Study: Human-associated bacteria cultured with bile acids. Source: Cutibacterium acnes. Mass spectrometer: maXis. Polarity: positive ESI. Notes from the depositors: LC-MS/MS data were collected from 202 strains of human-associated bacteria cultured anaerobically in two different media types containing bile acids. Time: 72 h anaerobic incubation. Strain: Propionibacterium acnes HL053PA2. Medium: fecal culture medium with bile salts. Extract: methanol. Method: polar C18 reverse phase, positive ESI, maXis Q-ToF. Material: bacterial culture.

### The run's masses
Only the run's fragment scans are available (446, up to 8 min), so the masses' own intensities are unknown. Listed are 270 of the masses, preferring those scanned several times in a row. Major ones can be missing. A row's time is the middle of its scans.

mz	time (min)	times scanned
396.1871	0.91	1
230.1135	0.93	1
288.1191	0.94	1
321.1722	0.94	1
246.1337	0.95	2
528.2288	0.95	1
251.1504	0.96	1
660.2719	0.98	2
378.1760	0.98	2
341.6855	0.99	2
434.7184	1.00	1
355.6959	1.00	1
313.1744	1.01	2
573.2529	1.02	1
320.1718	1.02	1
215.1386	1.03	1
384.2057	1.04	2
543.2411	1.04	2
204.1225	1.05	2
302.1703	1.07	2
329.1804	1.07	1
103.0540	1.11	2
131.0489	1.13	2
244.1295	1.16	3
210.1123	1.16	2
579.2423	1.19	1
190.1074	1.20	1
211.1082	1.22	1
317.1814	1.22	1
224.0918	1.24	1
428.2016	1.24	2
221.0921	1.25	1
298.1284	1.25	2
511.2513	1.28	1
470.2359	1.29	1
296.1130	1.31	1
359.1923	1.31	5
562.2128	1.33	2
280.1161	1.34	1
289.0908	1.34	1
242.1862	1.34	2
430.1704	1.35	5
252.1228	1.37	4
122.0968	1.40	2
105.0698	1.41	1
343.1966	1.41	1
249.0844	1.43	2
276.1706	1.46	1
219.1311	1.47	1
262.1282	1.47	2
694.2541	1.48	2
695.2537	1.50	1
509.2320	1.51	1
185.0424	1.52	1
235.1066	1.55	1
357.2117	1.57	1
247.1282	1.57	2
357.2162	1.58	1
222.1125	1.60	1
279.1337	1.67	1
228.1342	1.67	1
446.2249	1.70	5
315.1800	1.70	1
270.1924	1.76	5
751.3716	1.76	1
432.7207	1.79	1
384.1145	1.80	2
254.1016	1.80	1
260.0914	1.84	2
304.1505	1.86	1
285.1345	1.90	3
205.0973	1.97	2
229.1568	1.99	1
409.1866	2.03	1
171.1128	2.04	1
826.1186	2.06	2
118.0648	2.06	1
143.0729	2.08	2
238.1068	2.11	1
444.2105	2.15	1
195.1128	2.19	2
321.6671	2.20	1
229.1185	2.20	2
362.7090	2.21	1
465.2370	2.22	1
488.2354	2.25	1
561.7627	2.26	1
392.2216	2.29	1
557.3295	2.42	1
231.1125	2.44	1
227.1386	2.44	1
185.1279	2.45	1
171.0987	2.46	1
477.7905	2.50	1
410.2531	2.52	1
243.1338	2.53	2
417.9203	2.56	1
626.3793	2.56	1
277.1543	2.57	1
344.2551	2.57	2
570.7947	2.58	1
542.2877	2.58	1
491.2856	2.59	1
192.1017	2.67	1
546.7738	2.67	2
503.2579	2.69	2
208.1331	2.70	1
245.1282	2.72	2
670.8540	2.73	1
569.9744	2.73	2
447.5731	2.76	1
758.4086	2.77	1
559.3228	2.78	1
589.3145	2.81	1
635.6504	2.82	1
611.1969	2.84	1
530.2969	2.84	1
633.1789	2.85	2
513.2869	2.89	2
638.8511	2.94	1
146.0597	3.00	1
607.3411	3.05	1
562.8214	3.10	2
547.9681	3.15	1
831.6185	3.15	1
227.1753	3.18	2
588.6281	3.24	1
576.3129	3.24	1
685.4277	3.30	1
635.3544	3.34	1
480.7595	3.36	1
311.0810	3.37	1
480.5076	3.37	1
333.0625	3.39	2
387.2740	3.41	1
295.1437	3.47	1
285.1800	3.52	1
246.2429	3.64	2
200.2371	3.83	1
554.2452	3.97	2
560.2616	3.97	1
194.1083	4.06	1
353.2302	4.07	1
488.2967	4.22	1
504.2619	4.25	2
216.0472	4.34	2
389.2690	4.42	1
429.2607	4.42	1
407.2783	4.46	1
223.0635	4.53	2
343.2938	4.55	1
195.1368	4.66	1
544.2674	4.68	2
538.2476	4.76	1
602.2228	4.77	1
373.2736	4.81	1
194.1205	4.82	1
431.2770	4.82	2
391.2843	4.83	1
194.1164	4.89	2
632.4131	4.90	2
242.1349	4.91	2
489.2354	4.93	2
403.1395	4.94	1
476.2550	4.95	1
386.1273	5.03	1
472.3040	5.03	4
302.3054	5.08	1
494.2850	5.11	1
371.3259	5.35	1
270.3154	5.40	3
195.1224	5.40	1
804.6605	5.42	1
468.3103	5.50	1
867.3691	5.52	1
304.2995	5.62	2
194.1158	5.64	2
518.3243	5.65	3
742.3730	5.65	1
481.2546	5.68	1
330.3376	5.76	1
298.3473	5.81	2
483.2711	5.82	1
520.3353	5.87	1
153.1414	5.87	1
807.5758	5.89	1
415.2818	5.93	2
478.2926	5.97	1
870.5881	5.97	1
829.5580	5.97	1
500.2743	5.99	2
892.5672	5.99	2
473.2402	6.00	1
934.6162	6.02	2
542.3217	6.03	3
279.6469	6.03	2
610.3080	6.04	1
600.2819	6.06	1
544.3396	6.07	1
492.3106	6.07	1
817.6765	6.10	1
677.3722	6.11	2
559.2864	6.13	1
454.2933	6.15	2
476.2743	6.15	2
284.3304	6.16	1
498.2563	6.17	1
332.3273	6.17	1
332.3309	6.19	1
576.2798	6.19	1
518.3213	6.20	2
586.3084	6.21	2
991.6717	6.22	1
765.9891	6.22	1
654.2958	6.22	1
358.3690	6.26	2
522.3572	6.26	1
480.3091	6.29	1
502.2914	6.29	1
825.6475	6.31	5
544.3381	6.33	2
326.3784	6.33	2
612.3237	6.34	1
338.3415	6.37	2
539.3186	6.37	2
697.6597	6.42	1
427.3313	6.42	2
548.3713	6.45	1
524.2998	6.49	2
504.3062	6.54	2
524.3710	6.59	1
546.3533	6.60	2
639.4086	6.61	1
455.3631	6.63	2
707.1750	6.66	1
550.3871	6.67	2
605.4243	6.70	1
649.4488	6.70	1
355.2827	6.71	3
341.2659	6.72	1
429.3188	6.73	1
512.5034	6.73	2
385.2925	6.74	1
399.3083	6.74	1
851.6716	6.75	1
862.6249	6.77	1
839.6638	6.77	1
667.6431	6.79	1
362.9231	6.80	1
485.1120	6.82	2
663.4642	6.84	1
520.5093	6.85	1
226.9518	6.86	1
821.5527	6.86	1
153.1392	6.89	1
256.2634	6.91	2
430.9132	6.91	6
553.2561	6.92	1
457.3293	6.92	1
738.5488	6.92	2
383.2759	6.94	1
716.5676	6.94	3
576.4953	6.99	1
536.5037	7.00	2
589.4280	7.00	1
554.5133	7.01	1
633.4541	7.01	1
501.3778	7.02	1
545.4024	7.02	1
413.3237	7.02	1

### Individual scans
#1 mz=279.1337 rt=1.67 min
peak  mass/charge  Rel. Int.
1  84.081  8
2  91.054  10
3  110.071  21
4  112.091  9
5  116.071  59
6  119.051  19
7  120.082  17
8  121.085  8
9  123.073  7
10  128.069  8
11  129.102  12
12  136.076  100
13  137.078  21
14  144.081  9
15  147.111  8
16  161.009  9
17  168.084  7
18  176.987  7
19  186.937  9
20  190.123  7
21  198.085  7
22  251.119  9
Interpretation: [M+H]+ of C14H18N2O4; a weak lead is tyrosyl-proline, NC(Cc1ccc(O)cc1)C(=O)N1CCCC1C(=O)O or something close to it. (p = 0.61).
Ranked candidates for C14H18N2O4 [M+H]+: tyrosyl-proline, NC(Cc1ccc(O)cc1)C(=O)N1CCCC1C(=O)O 0.19; something else 0.81

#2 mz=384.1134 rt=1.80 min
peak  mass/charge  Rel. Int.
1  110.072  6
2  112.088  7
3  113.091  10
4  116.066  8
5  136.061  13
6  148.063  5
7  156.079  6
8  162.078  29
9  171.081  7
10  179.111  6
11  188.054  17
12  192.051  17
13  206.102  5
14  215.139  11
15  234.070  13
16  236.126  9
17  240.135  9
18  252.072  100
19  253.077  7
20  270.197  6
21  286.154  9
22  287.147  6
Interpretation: Neutral losses: C5H8O4 to 252.072. Likely S-N6-succinyladenosine, O=C(O)CC(Nc1ncnc2c1ncn2C1OC(CO)C(O)C1O)C(=O)O or a close isomer (C14H17N5O8, [M+H]+). (p = 0.76).
Ranked candidates for C14H17N5O8 [M+H]+: S-N6-succinyladenosine, O=C(O)CC(Nc1ncnc2c1ncn2C1OC(CO)C(O)C1O)C(=O)O 0.47; something else 0.53

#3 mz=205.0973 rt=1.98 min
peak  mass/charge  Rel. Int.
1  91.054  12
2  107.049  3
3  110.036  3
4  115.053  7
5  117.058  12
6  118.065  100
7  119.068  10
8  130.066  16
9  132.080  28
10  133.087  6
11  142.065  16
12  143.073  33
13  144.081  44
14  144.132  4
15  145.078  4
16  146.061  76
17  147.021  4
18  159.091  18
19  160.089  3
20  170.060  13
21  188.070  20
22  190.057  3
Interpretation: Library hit: Tryptophan; C11H12N2O2; [M+H]+; NC(Cc1c[nH]c2ccccc12)C(=O)O. Regioisomers cannot be ruled out by MS2.

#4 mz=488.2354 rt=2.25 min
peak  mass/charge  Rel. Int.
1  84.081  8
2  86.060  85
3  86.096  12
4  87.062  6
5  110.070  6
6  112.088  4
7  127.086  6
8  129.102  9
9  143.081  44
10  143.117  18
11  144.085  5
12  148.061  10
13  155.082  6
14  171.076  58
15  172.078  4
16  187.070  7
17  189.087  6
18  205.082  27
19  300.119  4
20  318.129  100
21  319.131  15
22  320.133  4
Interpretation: [M+H]+ of C20H33N5O9; a weak lead is CC(C)CC(NC(=O)CN)C(=O)N1CC(O)CC1C(=O)NCC(=O)NC(CCC(=O)O)C(=O)O or something close to it. (p = 0.51).
Ranked candidates for C20H33N5O9 [M+H]+: CC(C)CC(NC(=O)CN)C(=O)N1CC(O)CC1C(=O)NCC(=O)NC(CCC(=O)O)C(=O)O 0.41; CCC(C)C(NC(=O)CN)C(=O)N1CC(O)CC1C(=O)NCC(=O)NC(CCC(=O)O)C(=O)O (in silico) 0.04; something else 0.55

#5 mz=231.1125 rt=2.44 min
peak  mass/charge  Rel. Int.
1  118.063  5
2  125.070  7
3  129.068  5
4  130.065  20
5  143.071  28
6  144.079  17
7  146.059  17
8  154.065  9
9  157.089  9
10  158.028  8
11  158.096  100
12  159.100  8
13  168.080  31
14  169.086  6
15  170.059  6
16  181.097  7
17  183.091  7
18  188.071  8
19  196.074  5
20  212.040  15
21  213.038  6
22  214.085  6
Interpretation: Tentative: Tetrahydroharman-3-carboxylic acid (C13H14N2O2, [M+H]+), CC1NC(C(=O)O)Cc2c1[nH]c1ccccc21, or a close isomer.

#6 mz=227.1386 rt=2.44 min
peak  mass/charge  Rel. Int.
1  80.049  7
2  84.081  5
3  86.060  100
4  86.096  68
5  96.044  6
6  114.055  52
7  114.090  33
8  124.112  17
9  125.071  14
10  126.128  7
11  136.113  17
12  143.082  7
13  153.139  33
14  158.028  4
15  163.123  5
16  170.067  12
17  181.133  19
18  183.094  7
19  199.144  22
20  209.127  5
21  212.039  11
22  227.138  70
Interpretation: [M+H]+ of C11H18N2O3. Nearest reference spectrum cyclo(L-Leu-L-4-Hyp), C1C(O)CC2C(=O)NC(CC(C)C)C(=O)N12; the fit is partial, so an isomer is as likely.

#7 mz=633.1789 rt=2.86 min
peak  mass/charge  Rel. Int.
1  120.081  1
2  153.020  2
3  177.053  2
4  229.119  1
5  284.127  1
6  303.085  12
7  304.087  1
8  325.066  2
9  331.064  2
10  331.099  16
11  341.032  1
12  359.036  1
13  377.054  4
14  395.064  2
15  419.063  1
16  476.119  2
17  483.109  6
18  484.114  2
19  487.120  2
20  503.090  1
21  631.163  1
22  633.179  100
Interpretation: Neutral losses: C6H10O4 to 487.120. Likely Hesperidin, COc1ccc(C2CC(=O)c3c(O)cc(OC4OC(COC5OC(C)C(O)C(O)C5O)C(O)C(O)C4O)cc3O2)cc1O or a close isomer (C28H34O15, [M+Na]+). (p = 0.88).
Ranked candidates for C28H34O15 [M+Na]+: Hesperidin, COc1ccc(C2CC(=O)c3c(O)cc(OC4OC(COC5OC(C)C(O)C(O)C5O)C(O)C(O)C4O)cc3O2)cc1O 0.30; Neohesperidin, COc1ccc(C2CC(=O)c3c(O)cc(OC4OC(CO)C(O)C(O)C4OC4OC(C)C(O)C(O)C4O)cc3O2)cc1O 0.10; COc1cc(C2CC(=O)c3c(O)cc(OC4OC(CO)C(O)C(O)C4OC4OC(C)C(O)C(O)C4O)cc3O2)ccc1O 0.04; something else 0.56

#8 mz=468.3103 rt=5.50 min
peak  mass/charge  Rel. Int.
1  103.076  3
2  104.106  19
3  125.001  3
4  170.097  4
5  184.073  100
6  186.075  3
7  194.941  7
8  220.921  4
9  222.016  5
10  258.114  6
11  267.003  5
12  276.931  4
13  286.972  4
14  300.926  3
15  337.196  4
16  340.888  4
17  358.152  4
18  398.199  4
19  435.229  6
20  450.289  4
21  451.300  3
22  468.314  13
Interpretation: Lipid: LPC 14:0 (C22H46NO7P, [M+H]+).

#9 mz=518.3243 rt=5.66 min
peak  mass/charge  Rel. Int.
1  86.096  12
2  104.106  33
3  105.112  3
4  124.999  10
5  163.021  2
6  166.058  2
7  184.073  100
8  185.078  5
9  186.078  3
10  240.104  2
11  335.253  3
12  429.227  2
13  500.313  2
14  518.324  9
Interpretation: Fragments are those of a lysophosphatidylcholine. Mass fits LPC 18:3, C26H48NO7P, as [M+H]+. The chain is known only by its carbons and double bonds.

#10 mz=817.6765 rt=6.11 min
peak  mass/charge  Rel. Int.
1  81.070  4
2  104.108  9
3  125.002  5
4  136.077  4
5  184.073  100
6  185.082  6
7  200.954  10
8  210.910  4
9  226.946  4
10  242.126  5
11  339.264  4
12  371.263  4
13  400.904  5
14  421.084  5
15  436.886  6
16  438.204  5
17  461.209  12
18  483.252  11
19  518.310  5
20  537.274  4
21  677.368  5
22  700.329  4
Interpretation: Tentatively the lipid PC O-38:2 (C46H90NO7P, [M+NH4]+). A better scan would help confirm this. (p = 0.69)

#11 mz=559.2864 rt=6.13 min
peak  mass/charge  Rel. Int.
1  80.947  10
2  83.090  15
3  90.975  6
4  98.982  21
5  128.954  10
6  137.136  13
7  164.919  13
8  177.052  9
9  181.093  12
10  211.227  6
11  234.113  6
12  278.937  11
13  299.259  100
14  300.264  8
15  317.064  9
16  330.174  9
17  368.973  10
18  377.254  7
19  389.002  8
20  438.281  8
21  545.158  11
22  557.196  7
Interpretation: Tentatively the lipid LPI 15:0 (C24H47O12P, [M+H]+).

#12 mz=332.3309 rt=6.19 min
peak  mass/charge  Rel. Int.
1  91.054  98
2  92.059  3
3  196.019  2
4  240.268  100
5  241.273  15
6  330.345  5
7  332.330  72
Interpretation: Benzyl-dimethyl-tetradecylammonium, CCCCCCCCCCCCCC[N+](C)(C)Cc1ccccc1 or a close isomer (C23H42N, [M]+). (p = 0.96)

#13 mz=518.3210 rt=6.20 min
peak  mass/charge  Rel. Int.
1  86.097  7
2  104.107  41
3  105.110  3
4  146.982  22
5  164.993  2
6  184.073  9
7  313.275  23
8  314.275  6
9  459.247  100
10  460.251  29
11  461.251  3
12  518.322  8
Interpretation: Level 3: C24H50NO7P | [M+Na]+ | LPC 16:0 or isomer. Branching and the place of the chain on the backbone are not determined.

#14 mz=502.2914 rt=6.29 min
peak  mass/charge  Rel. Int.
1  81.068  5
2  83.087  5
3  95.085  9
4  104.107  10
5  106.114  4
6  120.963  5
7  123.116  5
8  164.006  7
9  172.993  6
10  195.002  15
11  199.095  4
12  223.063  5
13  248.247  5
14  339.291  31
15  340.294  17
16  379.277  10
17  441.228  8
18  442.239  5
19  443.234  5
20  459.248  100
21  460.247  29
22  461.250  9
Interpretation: Level 3: C23H46NO7P | [M+Na]+ | LPE 18:1 or isomer.

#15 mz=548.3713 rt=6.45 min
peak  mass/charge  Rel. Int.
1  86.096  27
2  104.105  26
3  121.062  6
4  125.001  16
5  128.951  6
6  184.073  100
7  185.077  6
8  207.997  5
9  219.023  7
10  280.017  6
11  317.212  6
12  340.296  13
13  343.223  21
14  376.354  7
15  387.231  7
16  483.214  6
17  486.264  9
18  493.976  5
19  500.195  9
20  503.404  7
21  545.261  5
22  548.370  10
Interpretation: Tentatively the lipid LPC 20:2 or its isomer PC O-20:2 (C28H54NO7P, [M+H]+). (p = 0.56)

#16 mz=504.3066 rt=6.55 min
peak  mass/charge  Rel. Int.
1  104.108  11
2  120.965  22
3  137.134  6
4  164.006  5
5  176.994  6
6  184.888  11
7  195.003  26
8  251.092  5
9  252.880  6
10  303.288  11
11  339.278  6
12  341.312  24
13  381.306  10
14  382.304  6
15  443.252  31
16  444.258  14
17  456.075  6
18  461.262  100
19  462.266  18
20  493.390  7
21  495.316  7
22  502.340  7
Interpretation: Probably LPE 18:0, C23H48NO7P, as [M+Na]+. (p = 0.76)

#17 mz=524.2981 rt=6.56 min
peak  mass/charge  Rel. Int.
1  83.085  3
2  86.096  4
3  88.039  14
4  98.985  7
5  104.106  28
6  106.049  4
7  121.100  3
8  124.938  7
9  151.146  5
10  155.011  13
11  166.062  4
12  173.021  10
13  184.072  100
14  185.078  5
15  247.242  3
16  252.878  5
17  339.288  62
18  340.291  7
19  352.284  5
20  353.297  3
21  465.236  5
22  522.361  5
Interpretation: [M+H]+ of LPS 18:1, C24H46NO9P. (p = 0.95)

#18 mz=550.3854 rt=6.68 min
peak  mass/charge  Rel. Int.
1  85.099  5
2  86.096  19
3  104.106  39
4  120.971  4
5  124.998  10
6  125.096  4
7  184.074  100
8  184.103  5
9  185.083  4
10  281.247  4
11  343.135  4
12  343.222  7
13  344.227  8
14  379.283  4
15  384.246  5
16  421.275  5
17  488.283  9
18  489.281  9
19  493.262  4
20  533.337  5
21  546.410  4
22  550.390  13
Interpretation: lysophosphatidylcholine; LPC 20:1; C28H56NO7P; [M+H]+. The chain is known only by its carbons and double bonds.

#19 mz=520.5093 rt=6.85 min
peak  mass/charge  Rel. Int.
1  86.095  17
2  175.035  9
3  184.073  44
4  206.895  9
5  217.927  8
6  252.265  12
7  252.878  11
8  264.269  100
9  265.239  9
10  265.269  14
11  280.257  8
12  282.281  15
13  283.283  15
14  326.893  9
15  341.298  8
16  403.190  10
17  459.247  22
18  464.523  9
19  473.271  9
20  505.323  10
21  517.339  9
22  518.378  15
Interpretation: [M+H-H2O]+ of Cer 18:1;O2/16:0, C34H67NO3 (rule-based lipid annotation). Double-bond positions are not determined.

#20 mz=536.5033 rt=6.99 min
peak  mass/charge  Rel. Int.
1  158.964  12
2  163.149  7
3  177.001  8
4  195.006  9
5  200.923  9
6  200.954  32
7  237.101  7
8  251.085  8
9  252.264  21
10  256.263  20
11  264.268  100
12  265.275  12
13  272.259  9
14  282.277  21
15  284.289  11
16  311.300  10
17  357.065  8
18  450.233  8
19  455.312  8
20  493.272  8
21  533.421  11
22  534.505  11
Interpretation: ceramide; Cer 18:1;O2/16:1; C34H65NO3; [M+H]+.

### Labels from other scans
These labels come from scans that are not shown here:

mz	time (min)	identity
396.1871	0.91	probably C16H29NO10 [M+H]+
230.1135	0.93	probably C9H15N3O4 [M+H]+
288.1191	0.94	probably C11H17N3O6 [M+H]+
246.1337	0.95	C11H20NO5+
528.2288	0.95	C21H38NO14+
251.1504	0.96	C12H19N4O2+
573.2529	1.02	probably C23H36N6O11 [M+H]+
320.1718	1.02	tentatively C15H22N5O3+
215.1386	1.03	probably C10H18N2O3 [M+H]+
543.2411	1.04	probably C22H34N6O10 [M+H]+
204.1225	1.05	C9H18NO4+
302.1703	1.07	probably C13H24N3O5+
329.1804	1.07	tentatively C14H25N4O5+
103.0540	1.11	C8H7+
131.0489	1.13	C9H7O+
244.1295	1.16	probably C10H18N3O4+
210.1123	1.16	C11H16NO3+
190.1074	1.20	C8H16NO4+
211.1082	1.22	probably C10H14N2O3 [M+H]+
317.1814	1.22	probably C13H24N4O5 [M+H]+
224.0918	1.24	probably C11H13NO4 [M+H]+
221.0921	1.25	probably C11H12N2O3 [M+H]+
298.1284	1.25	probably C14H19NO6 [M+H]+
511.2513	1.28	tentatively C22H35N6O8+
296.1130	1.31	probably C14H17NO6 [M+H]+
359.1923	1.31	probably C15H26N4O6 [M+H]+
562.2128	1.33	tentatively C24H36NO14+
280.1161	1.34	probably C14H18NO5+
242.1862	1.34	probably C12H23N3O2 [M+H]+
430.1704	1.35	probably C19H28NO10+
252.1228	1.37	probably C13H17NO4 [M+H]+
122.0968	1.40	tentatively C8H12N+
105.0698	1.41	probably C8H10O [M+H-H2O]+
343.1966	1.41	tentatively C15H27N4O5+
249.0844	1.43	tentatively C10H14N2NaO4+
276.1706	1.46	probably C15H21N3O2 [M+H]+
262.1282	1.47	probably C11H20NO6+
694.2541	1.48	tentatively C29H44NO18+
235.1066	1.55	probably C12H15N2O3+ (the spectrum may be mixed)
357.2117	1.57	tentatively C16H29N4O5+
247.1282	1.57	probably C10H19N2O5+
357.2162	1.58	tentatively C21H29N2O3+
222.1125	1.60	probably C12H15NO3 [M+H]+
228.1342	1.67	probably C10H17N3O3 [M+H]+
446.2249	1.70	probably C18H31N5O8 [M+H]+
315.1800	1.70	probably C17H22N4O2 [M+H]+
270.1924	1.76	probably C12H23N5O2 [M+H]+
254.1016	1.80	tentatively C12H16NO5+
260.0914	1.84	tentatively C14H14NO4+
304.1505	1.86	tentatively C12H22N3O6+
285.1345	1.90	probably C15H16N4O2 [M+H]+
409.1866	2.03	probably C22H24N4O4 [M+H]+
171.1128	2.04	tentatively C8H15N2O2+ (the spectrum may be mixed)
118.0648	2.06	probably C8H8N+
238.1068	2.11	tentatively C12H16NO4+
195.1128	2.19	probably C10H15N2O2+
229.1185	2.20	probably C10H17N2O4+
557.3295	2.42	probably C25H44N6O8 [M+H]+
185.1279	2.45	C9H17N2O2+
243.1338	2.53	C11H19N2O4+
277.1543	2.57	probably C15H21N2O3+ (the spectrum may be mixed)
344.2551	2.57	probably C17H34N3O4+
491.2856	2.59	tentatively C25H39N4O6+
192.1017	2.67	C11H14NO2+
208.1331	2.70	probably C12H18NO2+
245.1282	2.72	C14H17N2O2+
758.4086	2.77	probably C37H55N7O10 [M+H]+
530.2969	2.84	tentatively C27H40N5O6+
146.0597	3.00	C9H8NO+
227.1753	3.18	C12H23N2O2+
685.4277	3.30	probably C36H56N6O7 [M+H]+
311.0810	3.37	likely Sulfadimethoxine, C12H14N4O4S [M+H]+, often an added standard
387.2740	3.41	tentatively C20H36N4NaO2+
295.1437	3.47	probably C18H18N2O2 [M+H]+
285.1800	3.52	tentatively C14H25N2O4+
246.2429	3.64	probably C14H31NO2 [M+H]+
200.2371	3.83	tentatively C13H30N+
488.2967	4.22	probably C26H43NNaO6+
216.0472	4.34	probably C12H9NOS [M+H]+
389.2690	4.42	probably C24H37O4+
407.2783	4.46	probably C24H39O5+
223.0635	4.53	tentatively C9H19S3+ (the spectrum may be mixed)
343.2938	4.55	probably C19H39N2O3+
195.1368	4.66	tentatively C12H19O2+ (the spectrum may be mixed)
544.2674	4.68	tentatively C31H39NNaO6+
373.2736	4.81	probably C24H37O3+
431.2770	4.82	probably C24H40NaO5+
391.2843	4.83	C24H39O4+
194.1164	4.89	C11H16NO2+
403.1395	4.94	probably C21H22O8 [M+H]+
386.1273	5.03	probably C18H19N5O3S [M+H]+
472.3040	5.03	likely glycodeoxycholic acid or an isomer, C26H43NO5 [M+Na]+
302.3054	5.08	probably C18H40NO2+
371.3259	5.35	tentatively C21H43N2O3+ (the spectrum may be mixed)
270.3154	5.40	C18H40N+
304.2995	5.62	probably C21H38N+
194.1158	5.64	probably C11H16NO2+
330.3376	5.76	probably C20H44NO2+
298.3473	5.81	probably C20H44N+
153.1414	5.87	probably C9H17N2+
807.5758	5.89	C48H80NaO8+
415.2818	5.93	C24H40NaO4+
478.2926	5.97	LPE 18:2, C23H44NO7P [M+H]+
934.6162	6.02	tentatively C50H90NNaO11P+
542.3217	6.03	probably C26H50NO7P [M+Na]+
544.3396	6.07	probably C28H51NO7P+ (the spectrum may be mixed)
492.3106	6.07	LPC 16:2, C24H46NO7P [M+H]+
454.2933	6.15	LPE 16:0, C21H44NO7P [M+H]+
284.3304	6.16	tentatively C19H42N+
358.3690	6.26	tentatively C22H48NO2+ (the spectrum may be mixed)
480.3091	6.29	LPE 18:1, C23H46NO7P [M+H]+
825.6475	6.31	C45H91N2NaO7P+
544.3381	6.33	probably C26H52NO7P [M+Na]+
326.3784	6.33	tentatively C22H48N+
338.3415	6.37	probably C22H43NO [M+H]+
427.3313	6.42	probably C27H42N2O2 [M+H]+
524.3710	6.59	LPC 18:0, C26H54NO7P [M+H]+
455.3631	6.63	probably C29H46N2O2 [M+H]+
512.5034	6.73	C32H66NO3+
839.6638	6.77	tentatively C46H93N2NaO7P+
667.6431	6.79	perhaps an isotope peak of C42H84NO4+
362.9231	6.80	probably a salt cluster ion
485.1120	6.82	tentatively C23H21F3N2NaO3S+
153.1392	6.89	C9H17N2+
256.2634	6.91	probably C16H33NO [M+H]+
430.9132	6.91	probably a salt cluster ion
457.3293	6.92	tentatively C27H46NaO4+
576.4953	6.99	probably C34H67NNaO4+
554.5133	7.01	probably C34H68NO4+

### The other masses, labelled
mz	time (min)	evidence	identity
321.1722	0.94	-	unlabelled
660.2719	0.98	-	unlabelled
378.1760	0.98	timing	probably [M+H-H2O]+ of the molecule that gives 396.1871 (C16H29NO10)
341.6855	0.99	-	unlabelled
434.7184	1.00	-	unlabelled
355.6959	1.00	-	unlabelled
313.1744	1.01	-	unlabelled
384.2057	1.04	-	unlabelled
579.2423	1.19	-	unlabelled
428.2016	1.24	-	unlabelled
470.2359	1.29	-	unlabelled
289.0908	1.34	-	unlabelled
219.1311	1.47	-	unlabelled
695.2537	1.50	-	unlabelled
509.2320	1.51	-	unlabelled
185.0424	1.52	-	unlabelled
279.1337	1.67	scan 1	tentatively tyrosyl-proline or an isomer, C14H18N2O4 [M+H]+
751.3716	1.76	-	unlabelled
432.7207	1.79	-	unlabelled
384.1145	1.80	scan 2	likely S-N6-succinyladenosine or an isomer, C14H17N5O8 [M+H]+
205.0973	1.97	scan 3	putatively Tryptophan, C11H12N2O2 [M+H]+
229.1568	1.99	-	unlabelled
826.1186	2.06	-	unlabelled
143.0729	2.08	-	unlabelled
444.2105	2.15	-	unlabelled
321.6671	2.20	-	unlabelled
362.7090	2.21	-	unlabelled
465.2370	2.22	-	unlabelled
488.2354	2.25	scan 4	tentatively CC(C)CC(NC(=O)CN)C(=O)N1CC(O)CC1C(=O)NCC(=O)NC(CCC(=O)O)C(=O)O or an isomer, C20H33N5O9 [M+H]+
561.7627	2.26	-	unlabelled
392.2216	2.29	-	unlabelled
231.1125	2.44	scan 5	tentatively Tetrahydroharman-3-carboxylic acid or an isomer, C13H14N2O2 [M+H]+
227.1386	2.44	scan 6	tentatively cyclo(L-Leu-L-4-Hyp) or an isomer, C11H18N2O3 [M+H]+
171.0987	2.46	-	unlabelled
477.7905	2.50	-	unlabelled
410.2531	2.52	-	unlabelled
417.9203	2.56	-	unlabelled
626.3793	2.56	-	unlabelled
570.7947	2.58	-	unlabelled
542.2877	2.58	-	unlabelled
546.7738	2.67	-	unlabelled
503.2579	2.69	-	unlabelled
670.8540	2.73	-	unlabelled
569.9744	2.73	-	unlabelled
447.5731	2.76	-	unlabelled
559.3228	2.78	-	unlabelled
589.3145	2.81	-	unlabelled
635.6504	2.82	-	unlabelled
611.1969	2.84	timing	probably [M+H]+ of the molecule that gives 633.1789 (likely Hesperidin or an isomer)
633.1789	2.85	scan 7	likely Hesperidin or an isomer, C28H34O15 [M+Na]+
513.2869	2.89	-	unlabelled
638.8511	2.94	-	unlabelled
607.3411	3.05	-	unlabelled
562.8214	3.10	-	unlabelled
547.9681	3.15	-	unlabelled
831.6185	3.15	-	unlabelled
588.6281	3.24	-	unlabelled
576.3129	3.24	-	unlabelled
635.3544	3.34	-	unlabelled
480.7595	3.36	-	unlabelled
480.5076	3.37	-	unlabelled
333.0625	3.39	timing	probably [M+Na]+ of the molecule that gives 311.0810 (likely Sulfadimethoxine), often an added standard
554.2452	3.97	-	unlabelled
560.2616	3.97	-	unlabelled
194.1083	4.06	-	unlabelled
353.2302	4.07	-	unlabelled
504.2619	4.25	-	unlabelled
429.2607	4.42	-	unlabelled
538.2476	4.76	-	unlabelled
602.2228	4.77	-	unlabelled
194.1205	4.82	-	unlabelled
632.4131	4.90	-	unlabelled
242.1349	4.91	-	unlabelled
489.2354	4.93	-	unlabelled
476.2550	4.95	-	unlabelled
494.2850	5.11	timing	probably [M+2Na-H]+ of the molecule that gives 472.3040 (likely glycodeoxycholic acid or an isomer)
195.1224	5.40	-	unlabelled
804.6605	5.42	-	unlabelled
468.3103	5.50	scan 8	LPC 14:0, C22H46NO7P [M+H]+
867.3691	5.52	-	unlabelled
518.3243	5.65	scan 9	LPC 18:3, C26H48NO7P [M+H]+
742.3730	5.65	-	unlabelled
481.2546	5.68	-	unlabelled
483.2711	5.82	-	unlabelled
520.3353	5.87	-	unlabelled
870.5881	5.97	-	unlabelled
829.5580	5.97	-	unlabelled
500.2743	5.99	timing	probably [M+Na]+ of the molecule that gives 478.2926 (LPE 18:2)
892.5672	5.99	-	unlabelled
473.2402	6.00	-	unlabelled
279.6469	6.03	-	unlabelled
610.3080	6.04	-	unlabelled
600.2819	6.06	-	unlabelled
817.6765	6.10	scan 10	tentatively PC O-38:2, C46H90NO7P [M+NH4]+
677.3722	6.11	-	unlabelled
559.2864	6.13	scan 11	tentatively LPI 15:0, C24H47O12P [M+H]+
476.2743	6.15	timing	probably [M+Na]+ of the molecule that gives 454.2933 (LPE 16:0)
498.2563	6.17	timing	probably [M+2Na-H]+ of the molecule that gives 454.2933 (LPE 16:0)
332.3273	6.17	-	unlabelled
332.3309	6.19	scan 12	Benzyl-dimethyl-tetradecylammonium or an isomer, C23H42N [M]+, usually a lab contaminant
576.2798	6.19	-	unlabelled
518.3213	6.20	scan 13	tentatively LPC 16:0 or an isomer, C24H50NO7P [M+Na]+
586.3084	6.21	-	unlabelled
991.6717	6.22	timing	probably [2M+H]+ of the molecule that gives 518.3213 (tentatively LPC 16:0 or an isomer)
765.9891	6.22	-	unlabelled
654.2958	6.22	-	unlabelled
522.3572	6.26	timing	probably [M+H]+ of the molecule that gives 544.3381 (C26H52NO7P)
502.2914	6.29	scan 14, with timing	probably [M+Na]+ of the molecule that gives 480.3091 (LPE 18:1)
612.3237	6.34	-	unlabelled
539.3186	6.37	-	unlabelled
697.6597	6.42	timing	probably [2M+Na]+ of the molecule that gives 338.3415 (C22H43NO)
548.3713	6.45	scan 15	tentatively LPC 20:2 or its isomer PC O-20:2, C28H54NO7P [M+H]+
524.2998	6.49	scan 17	LPS 18:1, C24H46NO9P [M+H]+
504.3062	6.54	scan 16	likely LPE 18:0, C23H48NO7P [M+Na]+
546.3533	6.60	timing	probably [M+Na]+ of the molecule that gives 524.3710 (LPC 18:0)
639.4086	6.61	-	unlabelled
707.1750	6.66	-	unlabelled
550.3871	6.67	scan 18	LPC 20:1, C28H56NO7P [M+H]+
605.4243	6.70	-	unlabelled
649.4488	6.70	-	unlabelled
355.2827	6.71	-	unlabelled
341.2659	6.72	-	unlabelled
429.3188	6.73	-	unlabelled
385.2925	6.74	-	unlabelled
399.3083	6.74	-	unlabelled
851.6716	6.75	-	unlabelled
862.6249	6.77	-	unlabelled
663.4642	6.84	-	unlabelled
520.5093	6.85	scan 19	Cer 18:1;O2/16:0, C34H67NO3 [M+H-H2O]+
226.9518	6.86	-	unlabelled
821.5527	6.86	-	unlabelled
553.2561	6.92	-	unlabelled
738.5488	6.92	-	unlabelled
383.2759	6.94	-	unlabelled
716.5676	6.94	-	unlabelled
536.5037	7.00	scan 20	Cer 18:1;O2/16:1, C34H65NO3 [M+H]+
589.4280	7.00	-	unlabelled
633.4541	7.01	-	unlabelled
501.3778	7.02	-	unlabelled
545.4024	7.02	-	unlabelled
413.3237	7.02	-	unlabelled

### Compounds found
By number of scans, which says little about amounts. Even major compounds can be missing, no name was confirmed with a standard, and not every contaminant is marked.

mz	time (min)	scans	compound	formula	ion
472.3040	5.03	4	likely glycodeoxycholic acid or an isomer	C26H43NO5	[M+Na]+
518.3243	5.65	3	LPC 18:3	C26H48NO7P	[M+H]+
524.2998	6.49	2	LPS 18:1	C24H46NO9P	[M+H]+
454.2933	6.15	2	LPE 16:0	C21H44NO7P	[M+H]+
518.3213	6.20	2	tentatively LPC 16:0 or an isomer	C24H50NO7P	[M+Na]+
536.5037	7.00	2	Cer 18:1;O2/16:1	C34H65NO3	[M+H]+
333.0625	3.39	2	likely Sulfadimethoxine, often an added standard	C12H14N4O4S	probably [M+Na]+
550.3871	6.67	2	LPC 20:1	C28H56NO7P	[M+H]+
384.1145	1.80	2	likely S-N6-succinyladenosine or an isomer	C14H17N5O8	[M+H]+
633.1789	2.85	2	likely Hesperidin or an isomer	C28H34O15	[M+Na]+
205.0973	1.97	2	putatively Tryptophan	C11H12N2O2	[M+H]+
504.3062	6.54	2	likely LPE 18:0	C23H48NO7P	[M+Na]+
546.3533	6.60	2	LPC 18:0	C26H54NO7P	probably [M+Na]+
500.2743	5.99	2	LPE 18:2	C23H44NO7P	probably [M+Na]+
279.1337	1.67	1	tentatively tyrosyl-proline or an isomer	C14H18N2O4	[M+H]+
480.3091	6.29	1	LPE 18:1	C23H46NO7P	[M+H]+
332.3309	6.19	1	Benzyl-dimethyl-tetradecylammonium or an isomer, usually a lab contaminant	C23H42N	[M]+
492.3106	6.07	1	LPC 16:2	C24H46NO7P	[M+H]+
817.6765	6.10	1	tentatively PC O-38:2	C46H90NO7P	[M+NH4]+
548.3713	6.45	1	tentatively LPC 20:2 or its isomer PC O-20:2	C28H54NO7P	[M+H]+
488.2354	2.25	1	tentatively CC(C)CC(NC(=O)CN)C(=O)N1CC(O)CC1C(=O)NCC(=O)NC(CCC(=O)O)C(=O)O or an isomer	C20H33N5O9	[M+H]+
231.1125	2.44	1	tentatively Tetrahydroharman-3-carboxylic acid or an isomer	C13H14N2O2	[M+H]+
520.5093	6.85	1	Cer 18:1;O2/16:0	C34H67NO3	[M+H-H2O]+
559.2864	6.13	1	tentatively LPI 15:0	C24H47O12P	[M+H]+
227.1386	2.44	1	tentatively cyclo(L-Leu-L-4-Hyp) or an isomer	C11H18N2O3	[M+H]+
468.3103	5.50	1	LPC 14:0	C22H46NO7P	[M+H]+